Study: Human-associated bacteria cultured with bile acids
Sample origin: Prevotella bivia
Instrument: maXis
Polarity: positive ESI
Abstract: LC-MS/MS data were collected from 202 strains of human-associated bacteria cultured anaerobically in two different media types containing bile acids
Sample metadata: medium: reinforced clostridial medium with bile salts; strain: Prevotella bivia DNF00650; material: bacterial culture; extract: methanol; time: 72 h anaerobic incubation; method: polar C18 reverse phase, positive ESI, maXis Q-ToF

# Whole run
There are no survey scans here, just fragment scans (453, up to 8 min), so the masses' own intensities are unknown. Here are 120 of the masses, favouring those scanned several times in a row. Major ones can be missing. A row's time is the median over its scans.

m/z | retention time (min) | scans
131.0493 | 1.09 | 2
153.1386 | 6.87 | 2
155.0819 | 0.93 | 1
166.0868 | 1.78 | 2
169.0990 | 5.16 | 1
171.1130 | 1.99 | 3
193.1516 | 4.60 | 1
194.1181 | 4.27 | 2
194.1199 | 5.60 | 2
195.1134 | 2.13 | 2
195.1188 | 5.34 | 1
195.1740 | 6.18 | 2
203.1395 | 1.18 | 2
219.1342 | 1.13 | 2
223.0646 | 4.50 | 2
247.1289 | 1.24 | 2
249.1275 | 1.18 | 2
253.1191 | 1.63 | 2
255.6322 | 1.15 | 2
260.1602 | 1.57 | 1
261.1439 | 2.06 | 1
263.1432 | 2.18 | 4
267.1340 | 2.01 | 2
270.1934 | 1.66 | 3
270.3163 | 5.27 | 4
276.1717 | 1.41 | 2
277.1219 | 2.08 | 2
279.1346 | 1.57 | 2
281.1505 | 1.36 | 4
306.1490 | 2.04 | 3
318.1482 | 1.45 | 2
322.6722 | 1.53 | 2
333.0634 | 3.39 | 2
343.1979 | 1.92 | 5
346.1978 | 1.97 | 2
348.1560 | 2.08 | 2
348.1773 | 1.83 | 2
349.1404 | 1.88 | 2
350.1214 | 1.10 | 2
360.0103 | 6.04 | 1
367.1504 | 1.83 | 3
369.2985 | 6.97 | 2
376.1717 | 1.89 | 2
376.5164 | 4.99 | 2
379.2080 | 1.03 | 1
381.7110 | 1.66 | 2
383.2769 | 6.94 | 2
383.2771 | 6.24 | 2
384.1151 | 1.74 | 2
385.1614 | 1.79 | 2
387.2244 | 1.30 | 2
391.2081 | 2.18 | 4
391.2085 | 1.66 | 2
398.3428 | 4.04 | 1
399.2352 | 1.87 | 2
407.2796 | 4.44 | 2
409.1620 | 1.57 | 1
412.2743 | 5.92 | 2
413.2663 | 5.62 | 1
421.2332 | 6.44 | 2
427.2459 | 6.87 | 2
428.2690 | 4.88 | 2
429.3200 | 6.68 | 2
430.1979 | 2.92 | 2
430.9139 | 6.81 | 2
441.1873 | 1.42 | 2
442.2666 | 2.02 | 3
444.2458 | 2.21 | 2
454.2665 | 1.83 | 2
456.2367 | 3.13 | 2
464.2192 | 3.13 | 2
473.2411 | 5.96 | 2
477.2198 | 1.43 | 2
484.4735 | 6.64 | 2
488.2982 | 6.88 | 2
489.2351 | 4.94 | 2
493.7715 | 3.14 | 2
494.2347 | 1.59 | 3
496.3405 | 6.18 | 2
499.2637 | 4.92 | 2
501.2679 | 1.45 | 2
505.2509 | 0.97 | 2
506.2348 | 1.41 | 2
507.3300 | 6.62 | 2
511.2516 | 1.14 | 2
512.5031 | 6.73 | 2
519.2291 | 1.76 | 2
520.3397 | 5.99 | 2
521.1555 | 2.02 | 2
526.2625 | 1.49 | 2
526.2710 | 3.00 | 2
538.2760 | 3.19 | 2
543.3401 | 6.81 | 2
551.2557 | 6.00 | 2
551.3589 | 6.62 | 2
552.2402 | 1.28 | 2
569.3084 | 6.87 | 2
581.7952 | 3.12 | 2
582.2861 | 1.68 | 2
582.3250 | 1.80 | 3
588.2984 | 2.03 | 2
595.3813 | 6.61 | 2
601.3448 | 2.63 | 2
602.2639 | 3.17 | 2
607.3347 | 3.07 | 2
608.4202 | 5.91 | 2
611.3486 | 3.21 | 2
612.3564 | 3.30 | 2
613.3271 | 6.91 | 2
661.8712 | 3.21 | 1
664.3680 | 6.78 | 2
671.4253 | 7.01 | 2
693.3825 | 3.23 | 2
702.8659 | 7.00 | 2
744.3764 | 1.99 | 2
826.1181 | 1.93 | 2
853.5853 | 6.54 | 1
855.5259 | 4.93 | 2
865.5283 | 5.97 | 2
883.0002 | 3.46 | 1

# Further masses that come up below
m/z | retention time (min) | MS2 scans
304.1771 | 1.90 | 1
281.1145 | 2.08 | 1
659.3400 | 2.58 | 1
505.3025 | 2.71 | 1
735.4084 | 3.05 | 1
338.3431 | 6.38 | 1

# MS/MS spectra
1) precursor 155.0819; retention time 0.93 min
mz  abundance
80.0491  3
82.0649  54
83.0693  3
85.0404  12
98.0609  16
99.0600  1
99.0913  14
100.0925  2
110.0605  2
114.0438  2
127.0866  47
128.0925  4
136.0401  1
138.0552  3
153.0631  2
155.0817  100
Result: Likely Cyclo-prolylglycine, O=C1NCC(=O)N2CCCC12 or a close isomer (C7H10N2O2, [M+H]+). (p = 0.81). Likely class: Carboxylic acids and derivatives.
Annotated peaks:
155.0817: C7H11N2O2+ precursor
138.0552: C7H8NO2+ (NH3 lost)
127.0866: C6H11N2O+ (CO lost)
110.0605: C6H8NO+ (CH3NO lost)
99.0913: C5H11N2+ (C2O2 lost)
98.0609: C5H8NO+ (C2H3NO lost)
85.0404: C3H5N2O+ (C4H6O lost)
82.0649: C5H8N+ (C2H3NO2 lost)
80.0491: C5H6N+ (C2H5NO2 lost)

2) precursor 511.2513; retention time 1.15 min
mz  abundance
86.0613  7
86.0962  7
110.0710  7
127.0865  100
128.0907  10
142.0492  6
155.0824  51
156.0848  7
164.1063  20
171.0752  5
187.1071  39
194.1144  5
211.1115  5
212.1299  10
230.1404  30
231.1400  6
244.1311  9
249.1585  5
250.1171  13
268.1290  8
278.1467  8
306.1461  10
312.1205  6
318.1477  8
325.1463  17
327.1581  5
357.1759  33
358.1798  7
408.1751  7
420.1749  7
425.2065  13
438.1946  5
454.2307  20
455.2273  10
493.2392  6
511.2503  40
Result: [M+H]+ of C22H34N6O8; a weak lead is CC(NC(=O)C1CCCN1C(=O)CNC(=O)C1CC(O)CN1C(=O)C1CCCN1C(=O)CN)C(=O)O or something close to it. (p = 0.68). Likely class: Polypeptides.
Annotated peaks:
511.2503: C22H35N6O8+ precursor
493.2392: C22H33N6O7+ (H2O lost)
455.2273: C19H31N6O7+ (C3H4O lost)
454.2307: C20H32N5O7+ (C2H3NO lost)
357.1759: C15H25N4O6+
325.1463: C9H21N6O7+
278.1467: C9H20N5O5+
268.1290: C12H18N3O4+
230.1404: C12H16N5+
212.1299: C14H16N2+•
211.1115: C15H15O+
194.1144: C6H16N3O4+
187.1071: C8H15N2O3+
164.1063: C10H14NO+
155.0824: C7H11N2O2+
142.0492: C6H8NO3+
127.0865: C6H11N2O+
110.0710: C5H8N3+
86.0962: C5H12N+

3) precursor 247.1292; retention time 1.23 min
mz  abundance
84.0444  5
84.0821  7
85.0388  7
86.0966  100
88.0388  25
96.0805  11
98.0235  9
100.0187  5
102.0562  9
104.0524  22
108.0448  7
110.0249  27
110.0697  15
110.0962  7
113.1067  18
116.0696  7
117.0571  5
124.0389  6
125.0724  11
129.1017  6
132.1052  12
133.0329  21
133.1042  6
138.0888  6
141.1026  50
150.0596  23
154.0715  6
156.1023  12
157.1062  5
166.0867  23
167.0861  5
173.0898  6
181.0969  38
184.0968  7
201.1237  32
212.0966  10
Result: Likely aspartylleucine, CC(C)CC(NC(=O)C(N)CC(=O)O)C(=O)O or a close isomer (C10H18N2O5, [M+H]+). (p = 0.78). Likely class: Carboxylic acids and derivatives.
Annotated peaks:
201.1237: C9H17N2O3+ (CH2O2 lost)
184.0968: C9H14NO3+ (CH5NO2 lost)
181.0969: C9H13N2O2+
166.0867: C9H12NO2+
156.1023: C8H14NO2+ (C2H5NO3 lost)
154.0715: C4H12NO5+ (C6H7N lost)
141.1026: C7H13N2O+
129.1017: C6H13N2O+
124.0389: C6H6NO2+
113.1067: C6H13N2+
110.0962: C7H12N+
108.0448: C6H6NO+
98.0235: C4H4NO2+
96.0805: C6H10N+
88.0388: C3H6NO2+
86.0966: C5H12N+
85.0388: C3H5N2O+
84.0444: C4H6NO+
Ranked candidates for C10H18N2O5 [M+H]+:
aspartylleucine, CC(C)CC(NC(=O)C(N)CC(=O)O)C(=O)O: 0.36
Asp-Ile, CCC(C)C(NC(=O)C(N)CC(=O)O)C(=O)O: 0.04
other: 0.60

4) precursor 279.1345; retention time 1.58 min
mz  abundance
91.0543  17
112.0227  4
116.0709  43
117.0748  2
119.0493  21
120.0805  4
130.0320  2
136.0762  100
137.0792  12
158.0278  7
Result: C14H18N2O4, [M+H]+: tyrosyl-proline or an isomer (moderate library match). NC(Cc1ccc(O)cc1)C(=O)N1CCCC1C(=O)O. (Carboxylic acids and derivatives).
Annotated peaks:
136.0762: C8H10NO+
120.0805: C8H10N+
119.0493: C8H7O+
116.0709: C5H10NO2+
91.0543: C7H7+

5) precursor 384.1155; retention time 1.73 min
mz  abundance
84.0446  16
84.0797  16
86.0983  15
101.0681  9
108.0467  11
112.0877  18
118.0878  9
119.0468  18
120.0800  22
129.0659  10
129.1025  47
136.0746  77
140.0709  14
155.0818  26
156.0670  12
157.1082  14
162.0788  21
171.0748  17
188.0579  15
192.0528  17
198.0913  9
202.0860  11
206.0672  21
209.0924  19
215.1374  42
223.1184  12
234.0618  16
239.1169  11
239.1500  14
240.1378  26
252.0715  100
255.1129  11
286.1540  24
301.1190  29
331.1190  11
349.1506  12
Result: [M+H]+ of C14H17N5O8, probably S-N6-succinyladenosine, O=C(O)CC(Nc1ncnc2c1ncn2C1OC(CO)C(O)C1O)C(=O)O. (p = 0.76).
Annotated peaks:
255.1129: C13H13N5O+•
223.1184: C10H15N4O2+
209.0924: C10H13N2O3+
206.0672: C8H8N5O2+
202.0860: C12H12NO2+
192.0528: C9H8N2O3+•
188.0579: C10H8N2O2+•
171.0748: C5H9N5O2+•
162.0788: C9H10N2O+•
157.1082: C6H13N4O+
155.0818: C7H11N2O2+
140.0709: C7H10NO2+
136.0746: C6H8N4+•
129.1025: C6H13N2O+
129.0659: C5H9N2O2+
120.0800: C8H10N+
119.0468: C6H5N3+•
112.0877: C5H10N3+
84.0446: C4H6NO+
Ranked candidates for C14H17N5O8 [M+H]+:
S-N6-succinyladenosine, O=C(O)CC(Nc1ncnc2c1ncn2C1OC(CO)C(O)C1O)C(=O)O: 0.76
other: 0.24

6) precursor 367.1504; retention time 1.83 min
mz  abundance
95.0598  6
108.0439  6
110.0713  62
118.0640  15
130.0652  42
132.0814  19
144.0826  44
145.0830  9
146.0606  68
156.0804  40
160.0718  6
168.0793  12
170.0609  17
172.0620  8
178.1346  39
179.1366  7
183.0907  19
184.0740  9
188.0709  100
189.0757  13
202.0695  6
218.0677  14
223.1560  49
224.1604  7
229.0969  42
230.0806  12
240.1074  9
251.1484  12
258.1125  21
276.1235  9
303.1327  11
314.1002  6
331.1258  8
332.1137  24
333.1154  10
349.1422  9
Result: [M+H]+ of C17H22N2O7; a weak lead is 1-beta-D-Glucopyranosyl-L-tryptophan, NC(Cc1cn(C2OC(CO)C(O)C(O)C2O)c2ccccc12)C(=O)O or something close to it. (p = 0.70).
Annotated peaks:
332.1137: C17H18NO6+ (H2O + NH3 lost)
303.1327: C16H19N2O4+ (CH2O2 + H2O lost)
276.1235: C15H18NO4+ (C2H5NO3 lost)
258.1125: C15H16NO3+
240.1074: C8H18NO7+
230.0806: C13H12NO3+
229.0969: C13H13N2O2+
223.1560: C13H21NO2+•
218.0677: C11H10N2O3+•
188.0709: C11H10NO2+
183.0907: C12H11N2+
178.1346: C12H18O+•
170.0609: C11H8NO+
156.0804: C11H10N+
146.0606: C9H8NO+
132.0814: C9H10N+
130.0652: C9H8N+
108.0439: C6H6NO+
95.0598: C5H7N2+
Ranked candidates for C17H22N2O7 [M+H]+:
1-beta-D-Glucopyranosyl-L-tryptophan, NC(Cc1cn(C2OC(CO)C(O)C(O)C2O)c2ccccc12)C(=O)O: 0.16
Tryptophan 2-C-mannoside, NC(Cc1c(C2OC(CO)C(O)C(O)C2O)[nH]c2ccccc12)C(=O)O: 0.05
other: 0.79

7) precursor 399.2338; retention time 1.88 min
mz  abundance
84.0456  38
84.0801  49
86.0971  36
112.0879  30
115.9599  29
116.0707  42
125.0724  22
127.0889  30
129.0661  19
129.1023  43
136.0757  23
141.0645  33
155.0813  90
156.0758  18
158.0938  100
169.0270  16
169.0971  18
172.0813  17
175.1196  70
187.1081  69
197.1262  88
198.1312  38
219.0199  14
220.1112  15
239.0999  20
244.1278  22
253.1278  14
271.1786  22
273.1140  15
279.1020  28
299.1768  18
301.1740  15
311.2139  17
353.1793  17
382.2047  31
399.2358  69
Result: [M+H]+ of C17H30N6O5; a weak lead is Pyroglutamylisoleucylarginine, CCC(C)C(NC(=O)C1CCC(=O)N1)C(=O)NC(CCCN=C(N)N)C(=O)O or something close to it. This scan alone may not settle the call. (p = 0.53).
Annotated peaks:
399.2358: C17H31N6O5+ precursor
239.0999: C9H13N5O3+•
197.1262: C8H15N5O+•
187.1081: C8H15N2O3+
175.1196: C6H15N4O2+
169.0971: C8H13N2O2+
156.0758: C6H10N3O2+
155.0813: C7H11N2O2+
136.0757: C8H10NO+
129.1023: C6H13N2O+
129.0661: C5H9N2O2+
116.0707: C5H10NO2+
86.0971: C5H12N+
84.0801: C5H10N+
Ranked candidates for C17H30N6O5 [M+H]+:
Pyroglutamylisoleucylarginine, CCC(C)C(NC(=O)C1CCC(=O)N1)C(=O)NC(CCCN=C(N)N)C(=O)O: 0.11
CC(C)CC(NC(=O)C1CCC(=O)N1)C(=O)NC(CCCN=C(N)N)C(=O)O: 0.06
other: 0.83

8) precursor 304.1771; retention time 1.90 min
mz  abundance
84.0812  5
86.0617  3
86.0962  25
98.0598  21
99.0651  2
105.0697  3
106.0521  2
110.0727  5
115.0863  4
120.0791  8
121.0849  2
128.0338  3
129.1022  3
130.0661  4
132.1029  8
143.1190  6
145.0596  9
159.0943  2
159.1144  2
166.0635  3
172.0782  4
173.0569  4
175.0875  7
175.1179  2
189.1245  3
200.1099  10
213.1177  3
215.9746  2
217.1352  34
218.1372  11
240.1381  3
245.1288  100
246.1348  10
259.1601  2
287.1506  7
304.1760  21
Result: Likely N=C(N)NCCCC1NC(=O)C(Cc2ccccc2)NC1=O or a close isomer (C15H21N5O2, [M+H]+). (p = 0.72). Likely class: Carboxylic acids and derivatives.
Annotated peaks:
304.1760: C15H22N5O2+ precursor
287.1506: C15H19N4O2+ (NH3 lost)
245.1288: C14H17N2O2+ (CH5N3 lost)
175.0875: C10H11N2O+
98.0598: C5H8NO+
86.0962: C5H12N+
84.0812: C5H10N+

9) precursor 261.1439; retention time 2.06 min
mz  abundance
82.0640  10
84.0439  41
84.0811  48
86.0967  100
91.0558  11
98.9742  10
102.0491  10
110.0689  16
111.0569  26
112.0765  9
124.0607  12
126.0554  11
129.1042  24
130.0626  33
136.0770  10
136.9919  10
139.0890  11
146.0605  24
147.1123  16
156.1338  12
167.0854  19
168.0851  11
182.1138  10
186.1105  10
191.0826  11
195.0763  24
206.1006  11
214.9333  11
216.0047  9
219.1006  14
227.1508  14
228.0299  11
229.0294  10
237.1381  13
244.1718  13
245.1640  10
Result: [M+H]+ of C11H20N2O5; a weak lead is gamma-Glutamylleucine, CC(C)CC(NC(=O)CCC(N)C(=O)O)C(=O)O or something close to it. (p = 0.54). Likely class: Carboxylic acids and derivatives. This scan alone may not settle the call.
Annotated peaks:
195.0763: C9H11N2O3+
191.0826: C10H11N2O2+
147.1123: C6H15N2O2+
146.0605: C9H8NO+
126.0554: C6H8NO2+
124.0607: C3H10NO4+
112.0765: C6H10NO+
86.0967: C5H12N+
84.0811: C5H10N+
84.0439: C4H6NO+
Ranked candidates for C11H20N2O5 [M+H]+:
gamma-Glutamylleucine, CC(C)CC(NC(=O)CCC(N)C(=O)O)C(=O)O: 0.29
gamma-Glu-Ile, CCC(C)C(NC(=O)CCC(N)C(=O)O)C(=O)O: 0.18
Glu-Leu, CC(C)CC(NC(=O)C(N)CCC(=O)O)C(=O)O: 0.07
other: 0.46

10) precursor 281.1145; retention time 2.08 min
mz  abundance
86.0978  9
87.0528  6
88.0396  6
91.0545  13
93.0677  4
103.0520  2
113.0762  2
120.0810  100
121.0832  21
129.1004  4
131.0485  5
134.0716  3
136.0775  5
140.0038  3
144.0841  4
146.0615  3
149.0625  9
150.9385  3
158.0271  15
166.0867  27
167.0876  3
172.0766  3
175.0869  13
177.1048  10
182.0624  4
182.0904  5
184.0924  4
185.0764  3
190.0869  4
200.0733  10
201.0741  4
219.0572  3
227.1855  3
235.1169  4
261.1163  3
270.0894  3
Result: [M+H]+ of C13H16N2O5; a weak lead is Asp-Phe, NC(CC(=O)O)C(=O)NC(Cc1ccccc1)C(=O)O or something close to it. (p = 0.52). Likely class: Carboxylic acids and derivatives. This scan alone may not settle the call.
Annotated peaks:
175.0869: C10H11N2O+
166.0867: C9H12NO2+
131.0485: C9H7O+
120.0810: C8H10N+
91.0545: C7H7+
88.0396: C3H6NO2+

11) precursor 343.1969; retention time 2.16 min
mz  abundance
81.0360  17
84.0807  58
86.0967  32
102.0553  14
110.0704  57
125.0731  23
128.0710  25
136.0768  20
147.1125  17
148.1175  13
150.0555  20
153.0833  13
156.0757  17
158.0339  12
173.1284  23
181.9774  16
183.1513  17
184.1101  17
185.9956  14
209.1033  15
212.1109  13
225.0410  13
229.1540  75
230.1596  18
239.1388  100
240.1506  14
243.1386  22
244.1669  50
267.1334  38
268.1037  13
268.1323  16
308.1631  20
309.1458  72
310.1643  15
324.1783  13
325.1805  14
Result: C15H27N4O5+; most likely C15H26N4O5 as [M+H]+. No structure assigned. This scan alone may not settle the call. (p = 0.87).
Annotated peaks:
324.1783: C15H24N4O4+•
310.1643: C14H22N4O4+•
268.1037: C12H16N2O5+•
267.1334: C13H19N2O4+ (C2H8N2O lost)
239.1388: C12H19N2O3+
229.1540: C11H21N2O3+
209.1033: C9H13N4O2+
173.1284: C8H17N2O2+
150.0555: C8H8NO2+
147.1125: C6H15N2O2+
128.0710: C6H10NO2+
110.0704: C5H8N3+
102.0553: C4H8NO2+
86.0967: C5H12N+
84.0807: C5H10N+

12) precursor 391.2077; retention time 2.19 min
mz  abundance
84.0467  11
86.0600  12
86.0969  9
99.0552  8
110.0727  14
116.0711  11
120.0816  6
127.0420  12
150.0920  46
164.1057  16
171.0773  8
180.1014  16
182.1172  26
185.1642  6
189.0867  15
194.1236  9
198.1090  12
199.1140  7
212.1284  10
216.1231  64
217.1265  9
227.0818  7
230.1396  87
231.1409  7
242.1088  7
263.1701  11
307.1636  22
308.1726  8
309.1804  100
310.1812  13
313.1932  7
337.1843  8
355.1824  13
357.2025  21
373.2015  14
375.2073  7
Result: C17H31N2O8+; most likely C17H30N2O8 as [M+H]+. No structure assigned. (p = 0.87). Likely class: Carboxylic acids and derivatives. This scan alone may not settle the call.
Annotated peaks:
337.1843: C15H29O8+ (C2H2N2 lost)
309.1804: C16H25N2O4+
307.1636: C16H23N2O4+
230.1396: C11H20NO4+
216.1231: C10H18NO4+
212.1284: C11H18NO3+
189.0867: C7H13N2O4+
185.1642: C10H21N2O+
182.1172: C10H16NO2+
180.1014: C10H14NO2+
171.0773: C7H11N2O3+
150.0920: C9H12NO+
127.0420: C9H5N+•
120.0816: C8H10N+
116.0711: C5H10NO2+
99.0552: C4H7N2O+
86.0969: C5H12N+
86.0600: C4H8NO+
Ranked candidates for C17H30N2O8 [M+H]+:
CC(C)CC(NCC(=O)C(O)C(O)C(O)CO)C(=O)N1CCCC1C(=O)O (in silico): 0.16
other: 0.84

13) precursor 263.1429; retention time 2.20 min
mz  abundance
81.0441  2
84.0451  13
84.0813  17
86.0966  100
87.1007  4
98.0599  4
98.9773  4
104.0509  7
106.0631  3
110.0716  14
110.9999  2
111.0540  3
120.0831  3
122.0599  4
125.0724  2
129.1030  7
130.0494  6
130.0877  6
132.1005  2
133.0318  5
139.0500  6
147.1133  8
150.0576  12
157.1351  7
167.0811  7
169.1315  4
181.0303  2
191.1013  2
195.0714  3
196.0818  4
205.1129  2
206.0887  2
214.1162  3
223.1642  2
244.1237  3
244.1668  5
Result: Tentative: H-Ile-Met-OH (C11H22N2O3S, [M+H]+), CCC(C)C(N)C(=O)NC(CCSC)C(=O)O, or a close isomer. The isomer Leu-met (CSCCC(NC(=O)C(N)CC(C)C)C(=O)O) fits about as well. Compound class: Carboxylic acids and derivatives.
Annotated peaks:
150.0576: C5H12NO2S+
147.1133: C6H15N2O2+
133.0318: C5H9O2S+
130.0494: C5H8NO3+
129.1030: C6H13N2O+
120.0831: C5H14NS+
86.0966: C5H12N+
84.0813: C5H10N+
84.0451: C4H6NO+

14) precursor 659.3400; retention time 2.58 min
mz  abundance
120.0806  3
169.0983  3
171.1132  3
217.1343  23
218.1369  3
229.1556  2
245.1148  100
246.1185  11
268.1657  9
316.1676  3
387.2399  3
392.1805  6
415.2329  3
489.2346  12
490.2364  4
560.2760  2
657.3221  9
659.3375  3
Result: Likely CC(NC(=O)C(N)C(C)C)C(=O)N1CCCC1C(=O)NC(Cc1ccccc1)C(=O)N1CCCC1C(=O)NC(CCC(=O)O)C(=O)O or a close isomer (C32H46N6O9, [M+H]+). (p = 0.80). Likely class: Carboxylic acids and derivatives.
Annotated peaks:
659.3375: C32H47N6O9+ precursor
489.2346: C24H33N4O7+
392.1805: C19H26N3O6+
268.1657: C13H22N3O3+
245.1148: C11H13N6O+
217.1343: C13H17N2O+

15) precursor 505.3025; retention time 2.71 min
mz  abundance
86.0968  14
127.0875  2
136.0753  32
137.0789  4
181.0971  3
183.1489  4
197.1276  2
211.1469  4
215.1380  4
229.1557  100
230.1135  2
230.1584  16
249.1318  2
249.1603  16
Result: [M+H]+ of C26H40N4O6; a weak lead is CCC(C)C(NC(=O)C1CCCN1C(=O)C(NC(=O)C(N)Cc1ccc(O)cc1)C(C)CC)C(=O)O or something close to it. (p = 0.53).
Annotated peaks:
249.1603: C14H21N2O2+
229.1557: C11H21N2O3+
211.1469: C16H19+
183.1489: C10H19N2O+
136.0753: C8H10NO+
86.0968: C5H12N+
Ranked candidates for C26H40N4O6 [M+H]+:
CCC(C)C(NC(=O)C1CCCN1C(=O)C(NC(=O)C(N)Cc1ccc(O)cc1)C(C)CC)C(=O)O: 0.38
CCC(C)C(NC(=O)C1CCCN1C(=O)C(CC(C)C)NC(=O)C(N)Cc1ccc(O)cc1)C(=O)O (in silico): 0.03
CCC(C)C(NC(=O)C(N)Cc1ccc(O)cc1)C(=O)N1CCCC1C(=O)NC(CC(C)C)C(=O)O (in silico): 0.03
other: 0.56

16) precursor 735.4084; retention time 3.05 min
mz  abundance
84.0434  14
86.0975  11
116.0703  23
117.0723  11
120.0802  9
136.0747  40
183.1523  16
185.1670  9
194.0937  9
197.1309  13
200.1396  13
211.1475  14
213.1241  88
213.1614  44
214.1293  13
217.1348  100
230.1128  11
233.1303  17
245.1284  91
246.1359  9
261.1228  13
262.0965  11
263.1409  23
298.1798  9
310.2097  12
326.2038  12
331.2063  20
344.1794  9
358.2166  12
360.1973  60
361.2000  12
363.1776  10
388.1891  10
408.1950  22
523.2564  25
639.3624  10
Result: [M+H]+ of C39H54N6O8; a weak lead is CC(C)CC(N)C(=O)NC(C(=O)NC(Cc1ccc(O)cc1)C(=O)N1CCCC1C(=O)NC(Cc1ccccc1)C(=O)N1CCCC1C(=O)O)C(C)C or something close to it. (p = 0.52). Likely class: Polypeptides.
Annotated peaks:
523.2564: C28H35N4O6+
408.1950: C28H26NO2+
360.1973: C24H26NO2+
331.2063: C24H27O+
326.2038: C11H28N5O6+
298.1798: C19H24NO2+
263.1409: C17H17N3+•
262.0965: C16H12N3O+
261.1228: C14H17N2O3+
246.1359: C12H16N5O+
245.1284: C14H17N2O2+
230.1128: C9H16N3O4+
217.1348: C13H17N2O+
213.1241: C10H17N2O3+
211.1475: C16H19+
200.1396: C9H18N3O2+
120.0802: C8H10N+
116.0703: C5H10NO2+
Ranked candidates for C39H54N6O8 [M+H]+:
CC(C)CC(N)C(=O)NC(C(=O)NC(Cc1ccc(O)cc1)C(=O)N1CCCC1C(=O)NC(Cc1ccccc1)C(=O)N1CCCC1C(=O)O)C(C)C: 0.38
CCC(C)C(NC(=O)C(N)C(C)C)C(=O)NC(Cc1ccc(O)cc1)C(=O)N1CCCC1C(=O)NC(Cc1ccccc1)C(=O)N1CCCC1C(=O)O (in silico): 0.03
other: 0.59

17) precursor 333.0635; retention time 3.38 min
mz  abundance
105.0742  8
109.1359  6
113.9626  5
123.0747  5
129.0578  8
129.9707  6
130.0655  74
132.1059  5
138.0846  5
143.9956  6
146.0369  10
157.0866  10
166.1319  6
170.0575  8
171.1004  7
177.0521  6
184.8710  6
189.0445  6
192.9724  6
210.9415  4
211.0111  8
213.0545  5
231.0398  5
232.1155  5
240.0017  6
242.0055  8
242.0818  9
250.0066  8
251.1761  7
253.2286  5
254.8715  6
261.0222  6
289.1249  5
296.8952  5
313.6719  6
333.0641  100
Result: Likely Sulfadimethoxine, COc1cc(NS(=O)(=O)c2ccc(N)cc2)nc(OC)n1 or a close isomer (C12H14N4O4S, [M+Na]+). This ion alone may not settle the call. (p = 0.84).
Annotated peaks:
333.0641: C12H14N4NaO4S+ precursor
189.0445: C5H9N4O2S+
177.0521: C8H10NaO3+
170.0575: C9H9NNaO+
157.0866: C8H13O3+
146.0369: C9H6O2+•
130.0655: C9H8N+
129.0578: C9H7N+•
113.9626: CHNNaO2S+

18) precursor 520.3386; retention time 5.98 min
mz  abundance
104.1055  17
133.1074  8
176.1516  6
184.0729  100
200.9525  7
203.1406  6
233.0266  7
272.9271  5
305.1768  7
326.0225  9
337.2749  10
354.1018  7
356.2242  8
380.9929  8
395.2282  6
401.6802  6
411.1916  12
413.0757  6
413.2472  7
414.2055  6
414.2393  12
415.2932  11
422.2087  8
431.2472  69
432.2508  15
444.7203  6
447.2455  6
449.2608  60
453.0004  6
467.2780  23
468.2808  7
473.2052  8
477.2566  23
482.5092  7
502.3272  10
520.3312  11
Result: lysophosphatidylcholine; LPC 18:2; C26H50NO7P; [M+H]+.
Annotated peaks:
502.3272: C26H49NO6P+ (H2O lost)
337.2749: C21H37O3+
184.0729: C5H15NO4P+

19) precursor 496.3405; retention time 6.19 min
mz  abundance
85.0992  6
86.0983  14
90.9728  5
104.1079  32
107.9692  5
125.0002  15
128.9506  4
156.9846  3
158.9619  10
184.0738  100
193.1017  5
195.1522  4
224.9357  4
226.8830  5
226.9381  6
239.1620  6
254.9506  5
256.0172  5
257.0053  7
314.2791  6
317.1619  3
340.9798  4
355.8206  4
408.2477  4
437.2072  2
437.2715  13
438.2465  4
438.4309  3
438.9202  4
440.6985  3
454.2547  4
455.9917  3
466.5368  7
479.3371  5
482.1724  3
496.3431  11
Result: Level 3: LPC 16:0 | C24H50NO7P | [M+H]+.
Annotated peaks:
496.3431: C24H51NO7P+ precursor
193.1017: C15H13+
184.0738: C5H15NO4P+
125.0002: C2H6O4P+
104.1079: C5H14NO+

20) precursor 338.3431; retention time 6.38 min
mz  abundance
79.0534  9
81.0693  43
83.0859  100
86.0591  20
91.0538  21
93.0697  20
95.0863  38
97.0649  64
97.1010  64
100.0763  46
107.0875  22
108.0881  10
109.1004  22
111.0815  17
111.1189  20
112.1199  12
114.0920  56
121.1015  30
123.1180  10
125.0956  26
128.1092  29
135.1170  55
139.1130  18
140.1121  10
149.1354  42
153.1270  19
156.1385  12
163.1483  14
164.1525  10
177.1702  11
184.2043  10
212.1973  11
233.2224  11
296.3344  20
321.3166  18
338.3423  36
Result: A weak lead: FA 22:1 amide, C22H43NO, [M+H]+. (p = 0.53).
Annotated peaks:
338.3423: C22H44NO+ precursor
321.3166: C22H41O+ (NH3 lost)
163.1483: C12H19+
156.1385: C9H18NO+
153.1270: C10H17O+
135.1170: C10H15+
125.0956: C8H13O+
121.1015: C9H13+
114.0920: C6H12NO+
109.1004: C8H13+
100.0763: C5H10NO+
97.1010: C7H13+
97.0649: C6H9O+
95.0863: C7H11+
93.0697: C7H9+
91.0538: C7H7+
86.0591: C4H8NO+
83.0859: C6H11+
81.0693: C6H9+
79.0534: C6H7+

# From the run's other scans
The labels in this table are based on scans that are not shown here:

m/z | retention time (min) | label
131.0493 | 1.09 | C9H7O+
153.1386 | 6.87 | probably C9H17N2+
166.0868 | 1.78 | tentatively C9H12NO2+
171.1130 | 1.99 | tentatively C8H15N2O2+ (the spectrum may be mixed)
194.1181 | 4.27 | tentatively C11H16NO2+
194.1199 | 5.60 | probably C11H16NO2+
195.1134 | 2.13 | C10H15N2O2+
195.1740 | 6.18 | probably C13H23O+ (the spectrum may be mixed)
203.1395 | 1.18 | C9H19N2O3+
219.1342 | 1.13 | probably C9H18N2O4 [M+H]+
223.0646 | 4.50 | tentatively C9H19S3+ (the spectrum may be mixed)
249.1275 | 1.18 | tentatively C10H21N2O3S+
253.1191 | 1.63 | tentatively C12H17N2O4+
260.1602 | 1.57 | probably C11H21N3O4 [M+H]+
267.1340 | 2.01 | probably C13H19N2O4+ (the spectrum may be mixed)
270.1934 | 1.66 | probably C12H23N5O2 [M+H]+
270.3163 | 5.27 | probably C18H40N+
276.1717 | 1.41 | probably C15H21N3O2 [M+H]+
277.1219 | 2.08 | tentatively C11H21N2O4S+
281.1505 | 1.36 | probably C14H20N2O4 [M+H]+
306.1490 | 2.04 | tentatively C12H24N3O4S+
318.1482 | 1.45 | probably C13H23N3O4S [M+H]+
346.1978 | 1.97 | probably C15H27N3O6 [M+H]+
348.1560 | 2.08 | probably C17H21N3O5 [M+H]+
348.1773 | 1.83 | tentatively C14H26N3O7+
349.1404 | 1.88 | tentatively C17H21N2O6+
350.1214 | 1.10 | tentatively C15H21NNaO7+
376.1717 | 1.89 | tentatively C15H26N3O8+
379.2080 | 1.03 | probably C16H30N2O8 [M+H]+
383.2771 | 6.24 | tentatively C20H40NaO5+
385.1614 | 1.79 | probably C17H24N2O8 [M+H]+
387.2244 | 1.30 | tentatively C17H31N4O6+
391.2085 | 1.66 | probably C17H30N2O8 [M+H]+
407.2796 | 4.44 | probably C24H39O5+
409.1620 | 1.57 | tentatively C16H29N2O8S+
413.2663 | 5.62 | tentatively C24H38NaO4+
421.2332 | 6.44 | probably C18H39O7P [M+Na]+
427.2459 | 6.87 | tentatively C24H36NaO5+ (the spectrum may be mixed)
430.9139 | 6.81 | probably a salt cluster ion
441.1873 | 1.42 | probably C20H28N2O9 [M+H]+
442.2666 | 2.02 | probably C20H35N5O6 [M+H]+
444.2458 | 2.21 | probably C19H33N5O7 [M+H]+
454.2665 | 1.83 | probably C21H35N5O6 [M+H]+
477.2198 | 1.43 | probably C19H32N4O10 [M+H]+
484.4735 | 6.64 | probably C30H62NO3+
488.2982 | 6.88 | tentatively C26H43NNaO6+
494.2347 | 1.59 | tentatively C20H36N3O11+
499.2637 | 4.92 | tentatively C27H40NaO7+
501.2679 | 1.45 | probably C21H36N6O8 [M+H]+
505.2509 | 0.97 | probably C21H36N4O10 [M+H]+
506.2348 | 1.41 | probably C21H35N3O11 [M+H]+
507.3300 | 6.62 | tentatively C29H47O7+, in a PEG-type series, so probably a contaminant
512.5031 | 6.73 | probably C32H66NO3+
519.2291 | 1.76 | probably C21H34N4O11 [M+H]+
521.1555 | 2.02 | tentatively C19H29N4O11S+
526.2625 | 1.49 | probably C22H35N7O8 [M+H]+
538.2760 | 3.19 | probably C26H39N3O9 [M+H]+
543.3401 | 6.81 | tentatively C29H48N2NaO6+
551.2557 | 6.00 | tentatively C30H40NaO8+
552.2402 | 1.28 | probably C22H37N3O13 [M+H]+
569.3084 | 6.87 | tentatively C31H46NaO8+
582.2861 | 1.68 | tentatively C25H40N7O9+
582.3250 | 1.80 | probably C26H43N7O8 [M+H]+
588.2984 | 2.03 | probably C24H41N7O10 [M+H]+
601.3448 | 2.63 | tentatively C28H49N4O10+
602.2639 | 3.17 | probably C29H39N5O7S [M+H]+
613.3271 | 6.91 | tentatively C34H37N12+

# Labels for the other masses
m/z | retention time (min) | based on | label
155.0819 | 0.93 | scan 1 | likely Cyclo-prolylglycine or an isomer, C7H10N2O2 [M+H]+
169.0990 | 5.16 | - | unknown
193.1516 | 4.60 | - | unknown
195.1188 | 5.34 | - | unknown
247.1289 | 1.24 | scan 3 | likely aspartylleucine or an isomer, C10H18N2O5 [M+H]+
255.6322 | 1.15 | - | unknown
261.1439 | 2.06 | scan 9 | tentatively gamma-Glutamylleucine or an isomer, C11H20N2O5 [M+H]+
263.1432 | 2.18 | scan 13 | tentatively H-Ile-Met-OH or an isomer, C11H22N2O3S [M+H]+
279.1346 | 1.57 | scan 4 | tentatively tyrosyl-proline or an isomer, C14H18N2O4 [M+H]+
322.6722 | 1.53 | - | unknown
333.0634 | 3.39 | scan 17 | likely Sulfadimethoxine or an isomer, C12H14N4O4S [M+Na]+, often an added standard
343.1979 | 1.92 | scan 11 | probably C15H26N4O5 [M+H]+
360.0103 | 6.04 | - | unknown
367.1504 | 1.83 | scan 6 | tentatively 1-beta-D-Glucopyranosyl-L-tryptophan or an isomer, C17H22N2O7 [M+H]+
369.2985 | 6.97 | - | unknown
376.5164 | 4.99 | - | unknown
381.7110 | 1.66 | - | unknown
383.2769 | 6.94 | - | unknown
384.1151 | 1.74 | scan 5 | likely S-N6-succinyladenosine, C14H17N5O8 [M+H]+
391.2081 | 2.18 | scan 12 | probably C17H30N2O8 [M+H]+
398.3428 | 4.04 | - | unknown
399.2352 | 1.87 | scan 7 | tentatively Pyroglutamylisoleucylarginine or an isomer, C17H30N6O5 [M+H]+
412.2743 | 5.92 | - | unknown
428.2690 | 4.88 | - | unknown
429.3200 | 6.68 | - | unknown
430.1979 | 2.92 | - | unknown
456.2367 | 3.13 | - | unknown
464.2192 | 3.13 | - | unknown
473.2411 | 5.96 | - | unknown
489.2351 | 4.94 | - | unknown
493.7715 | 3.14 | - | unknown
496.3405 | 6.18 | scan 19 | LPC 16:0, C24H50NO7P [M+H]+
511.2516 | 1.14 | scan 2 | tentatively CC(NC(=O)C1CCCN1C(=O)CNC(=O)C1CC(O)CN1C(=O)C1CCCN1C(=O)CN)C(=O)O or an isomer, C22H34N6O8 [M+H]+
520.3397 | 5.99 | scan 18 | LPC 18:2, C26H50NO7P [M+H]+
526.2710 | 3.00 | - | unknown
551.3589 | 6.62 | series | likely a PEG-type polymer or detergent, in a series 44.026 Da apart in neutral mass
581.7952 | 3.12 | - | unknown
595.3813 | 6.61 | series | likely a PEG-type polymer or detergent, in a series 44.026 Da apart in neutral mass
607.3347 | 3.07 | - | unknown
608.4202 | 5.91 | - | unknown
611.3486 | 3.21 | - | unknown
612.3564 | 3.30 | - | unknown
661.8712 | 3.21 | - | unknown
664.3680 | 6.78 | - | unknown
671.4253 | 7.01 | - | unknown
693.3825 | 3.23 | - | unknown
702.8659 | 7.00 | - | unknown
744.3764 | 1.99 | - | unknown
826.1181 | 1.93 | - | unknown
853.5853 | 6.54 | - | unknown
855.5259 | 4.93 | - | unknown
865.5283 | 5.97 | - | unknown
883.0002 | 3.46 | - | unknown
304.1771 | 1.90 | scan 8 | likely N=C(N)NCCCC1NC(=O)C(Cc2ccccc2)NC1=O or an isomer, C15H21N5O2 [M+H]+
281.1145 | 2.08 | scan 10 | tentatively Asp-Phe or an isomer, C13H16N2O5 [M+H]+
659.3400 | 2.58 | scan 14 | likely CC(NC(=O)C(N)C(C)C)C(=O)N1CCCC1C(=O)NC(Cc1ccccc1)C(=O)N1CCCC1C(=O)NC(CCC(=O)O)C(=O)O or an isomer, C32H46N6O9 [M+H]+
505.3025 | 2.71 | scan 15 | tentatively CCC(C)C(NC(=O)C1CCCN1C(=O)C(NC(=O)C(N)Cc1ccc(O)cc1)C(C)CC)C(=O)O or an isomer, C26H40N4O6 [M+H]+
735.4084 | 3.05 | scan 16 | tentatively CC(C)CC(N)C(=O)NC(C(=O)NC(Cc1ccc(O)cc1)C(=O)N1CCCC1C(=O)NC(Cc1ccccc1)C(=O)N1CCCC1C(=O)O)C(C)C or an isomer, C39H54N6O8 [M+H]+
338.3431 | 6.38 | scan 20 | tentatively FA 22:1 amide, C22H43NO [M+H]+, usually a lab contaminant

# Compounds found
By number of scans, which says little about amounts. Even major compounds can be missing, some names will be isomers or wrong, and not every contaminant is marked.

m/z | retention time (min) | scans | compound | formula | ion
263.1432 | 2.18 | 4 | tentatively H-Ile-Met-OH or an isomer | C11H22N2O3S | [M+H]+
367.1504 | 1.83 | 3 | tentatively 1-beta-D-Glucopyranosyl-L-tryptophan or an isomer | C17H22N2O7 | [M+H]+
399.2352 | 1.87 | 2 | tentatively Pyroglutamylisoleucylarginine or an isomer | C17H30N6O5 | [M+H]+
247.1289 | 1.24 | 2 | likely aspartylleucine or an isomer | C10H18N2O5 | [M+H]+
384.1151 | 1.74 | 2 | likely S-N6-succinyladenosine | C14H17N5O8 | [M+H]+
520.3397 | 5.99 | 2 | LPC 18:2 | C26H50NO7P | [M+H]+
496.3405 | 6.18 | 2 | LPC 16:0 | C24H50NO7P | [M+H]+
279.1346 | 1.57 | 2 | tentatively tyrosyl-proline or an isomer | C14H18N2O4 | [M+H]+
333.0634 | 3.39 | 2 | likely Sulfadimethoxine or an isomer, often an added standard | C12H14N4O4S | [M+Na]+
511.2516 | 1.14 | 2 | tentatively CC(NC(=O)C1CCCN1C(=O)CNC(=O)C1CC(O)CN1C(=O)C1CCCN1C(=O)CN)C(=O)O or an isomer | C22H34N6O8 | [M+H]+
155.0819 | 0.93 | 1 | likely Cyclo-prolylglycine or an isomer | C7H10N2O2 | [M+H]+
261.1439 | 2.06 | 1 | tentatively gamma-Glutamylleucine or an isomer | C11H20N2O5 | [M+H]+
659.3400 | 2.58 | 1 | likely CC(NC(=O)C(N)C(C)C)C(=O)N1CCCC1C(=O)NC(Cc1ccccc1)C(=O)N1CCCC1C(=O)NC(CCC(=O)O)C(=O)O or an isomer | C32H46N6O9 | [M+H]+
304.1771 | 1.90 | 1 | likely N=C(N)NCCCC1NC(=O)C(Cc2ccccc2)NC1=O or an isomer | C15H21N5O2 | [M+H]+
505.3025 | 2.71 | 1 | tentatively CCC(C)C(NC(=O)C1CCCN1C(=O)C(NC(=O)C(N)Cc1ccc(O)cc1)C(C)CC)C(=O)O or an isomer | C26H40N4O6 | [M+H]+
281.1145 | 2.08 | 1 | tentatively Asp-Phe or an isomer | C13H16N2O5 | [M+H]+
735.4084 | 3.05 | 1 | tentatively CC(C)CC(N)C(=O)NC(C(=O)NC(Cc1ccc(O)cc1)C(=O)N1CCCC1C(=O)NC(Cc1ccccc1)C(=O)N1CCCC1C(=O)O)C(C)C or an isomer | C39H54N6O8 | [M+H]+
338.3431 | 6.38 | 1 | tentatively FA 22:1 amide, usually a lab contaminant | C22H43NO | [M+H]+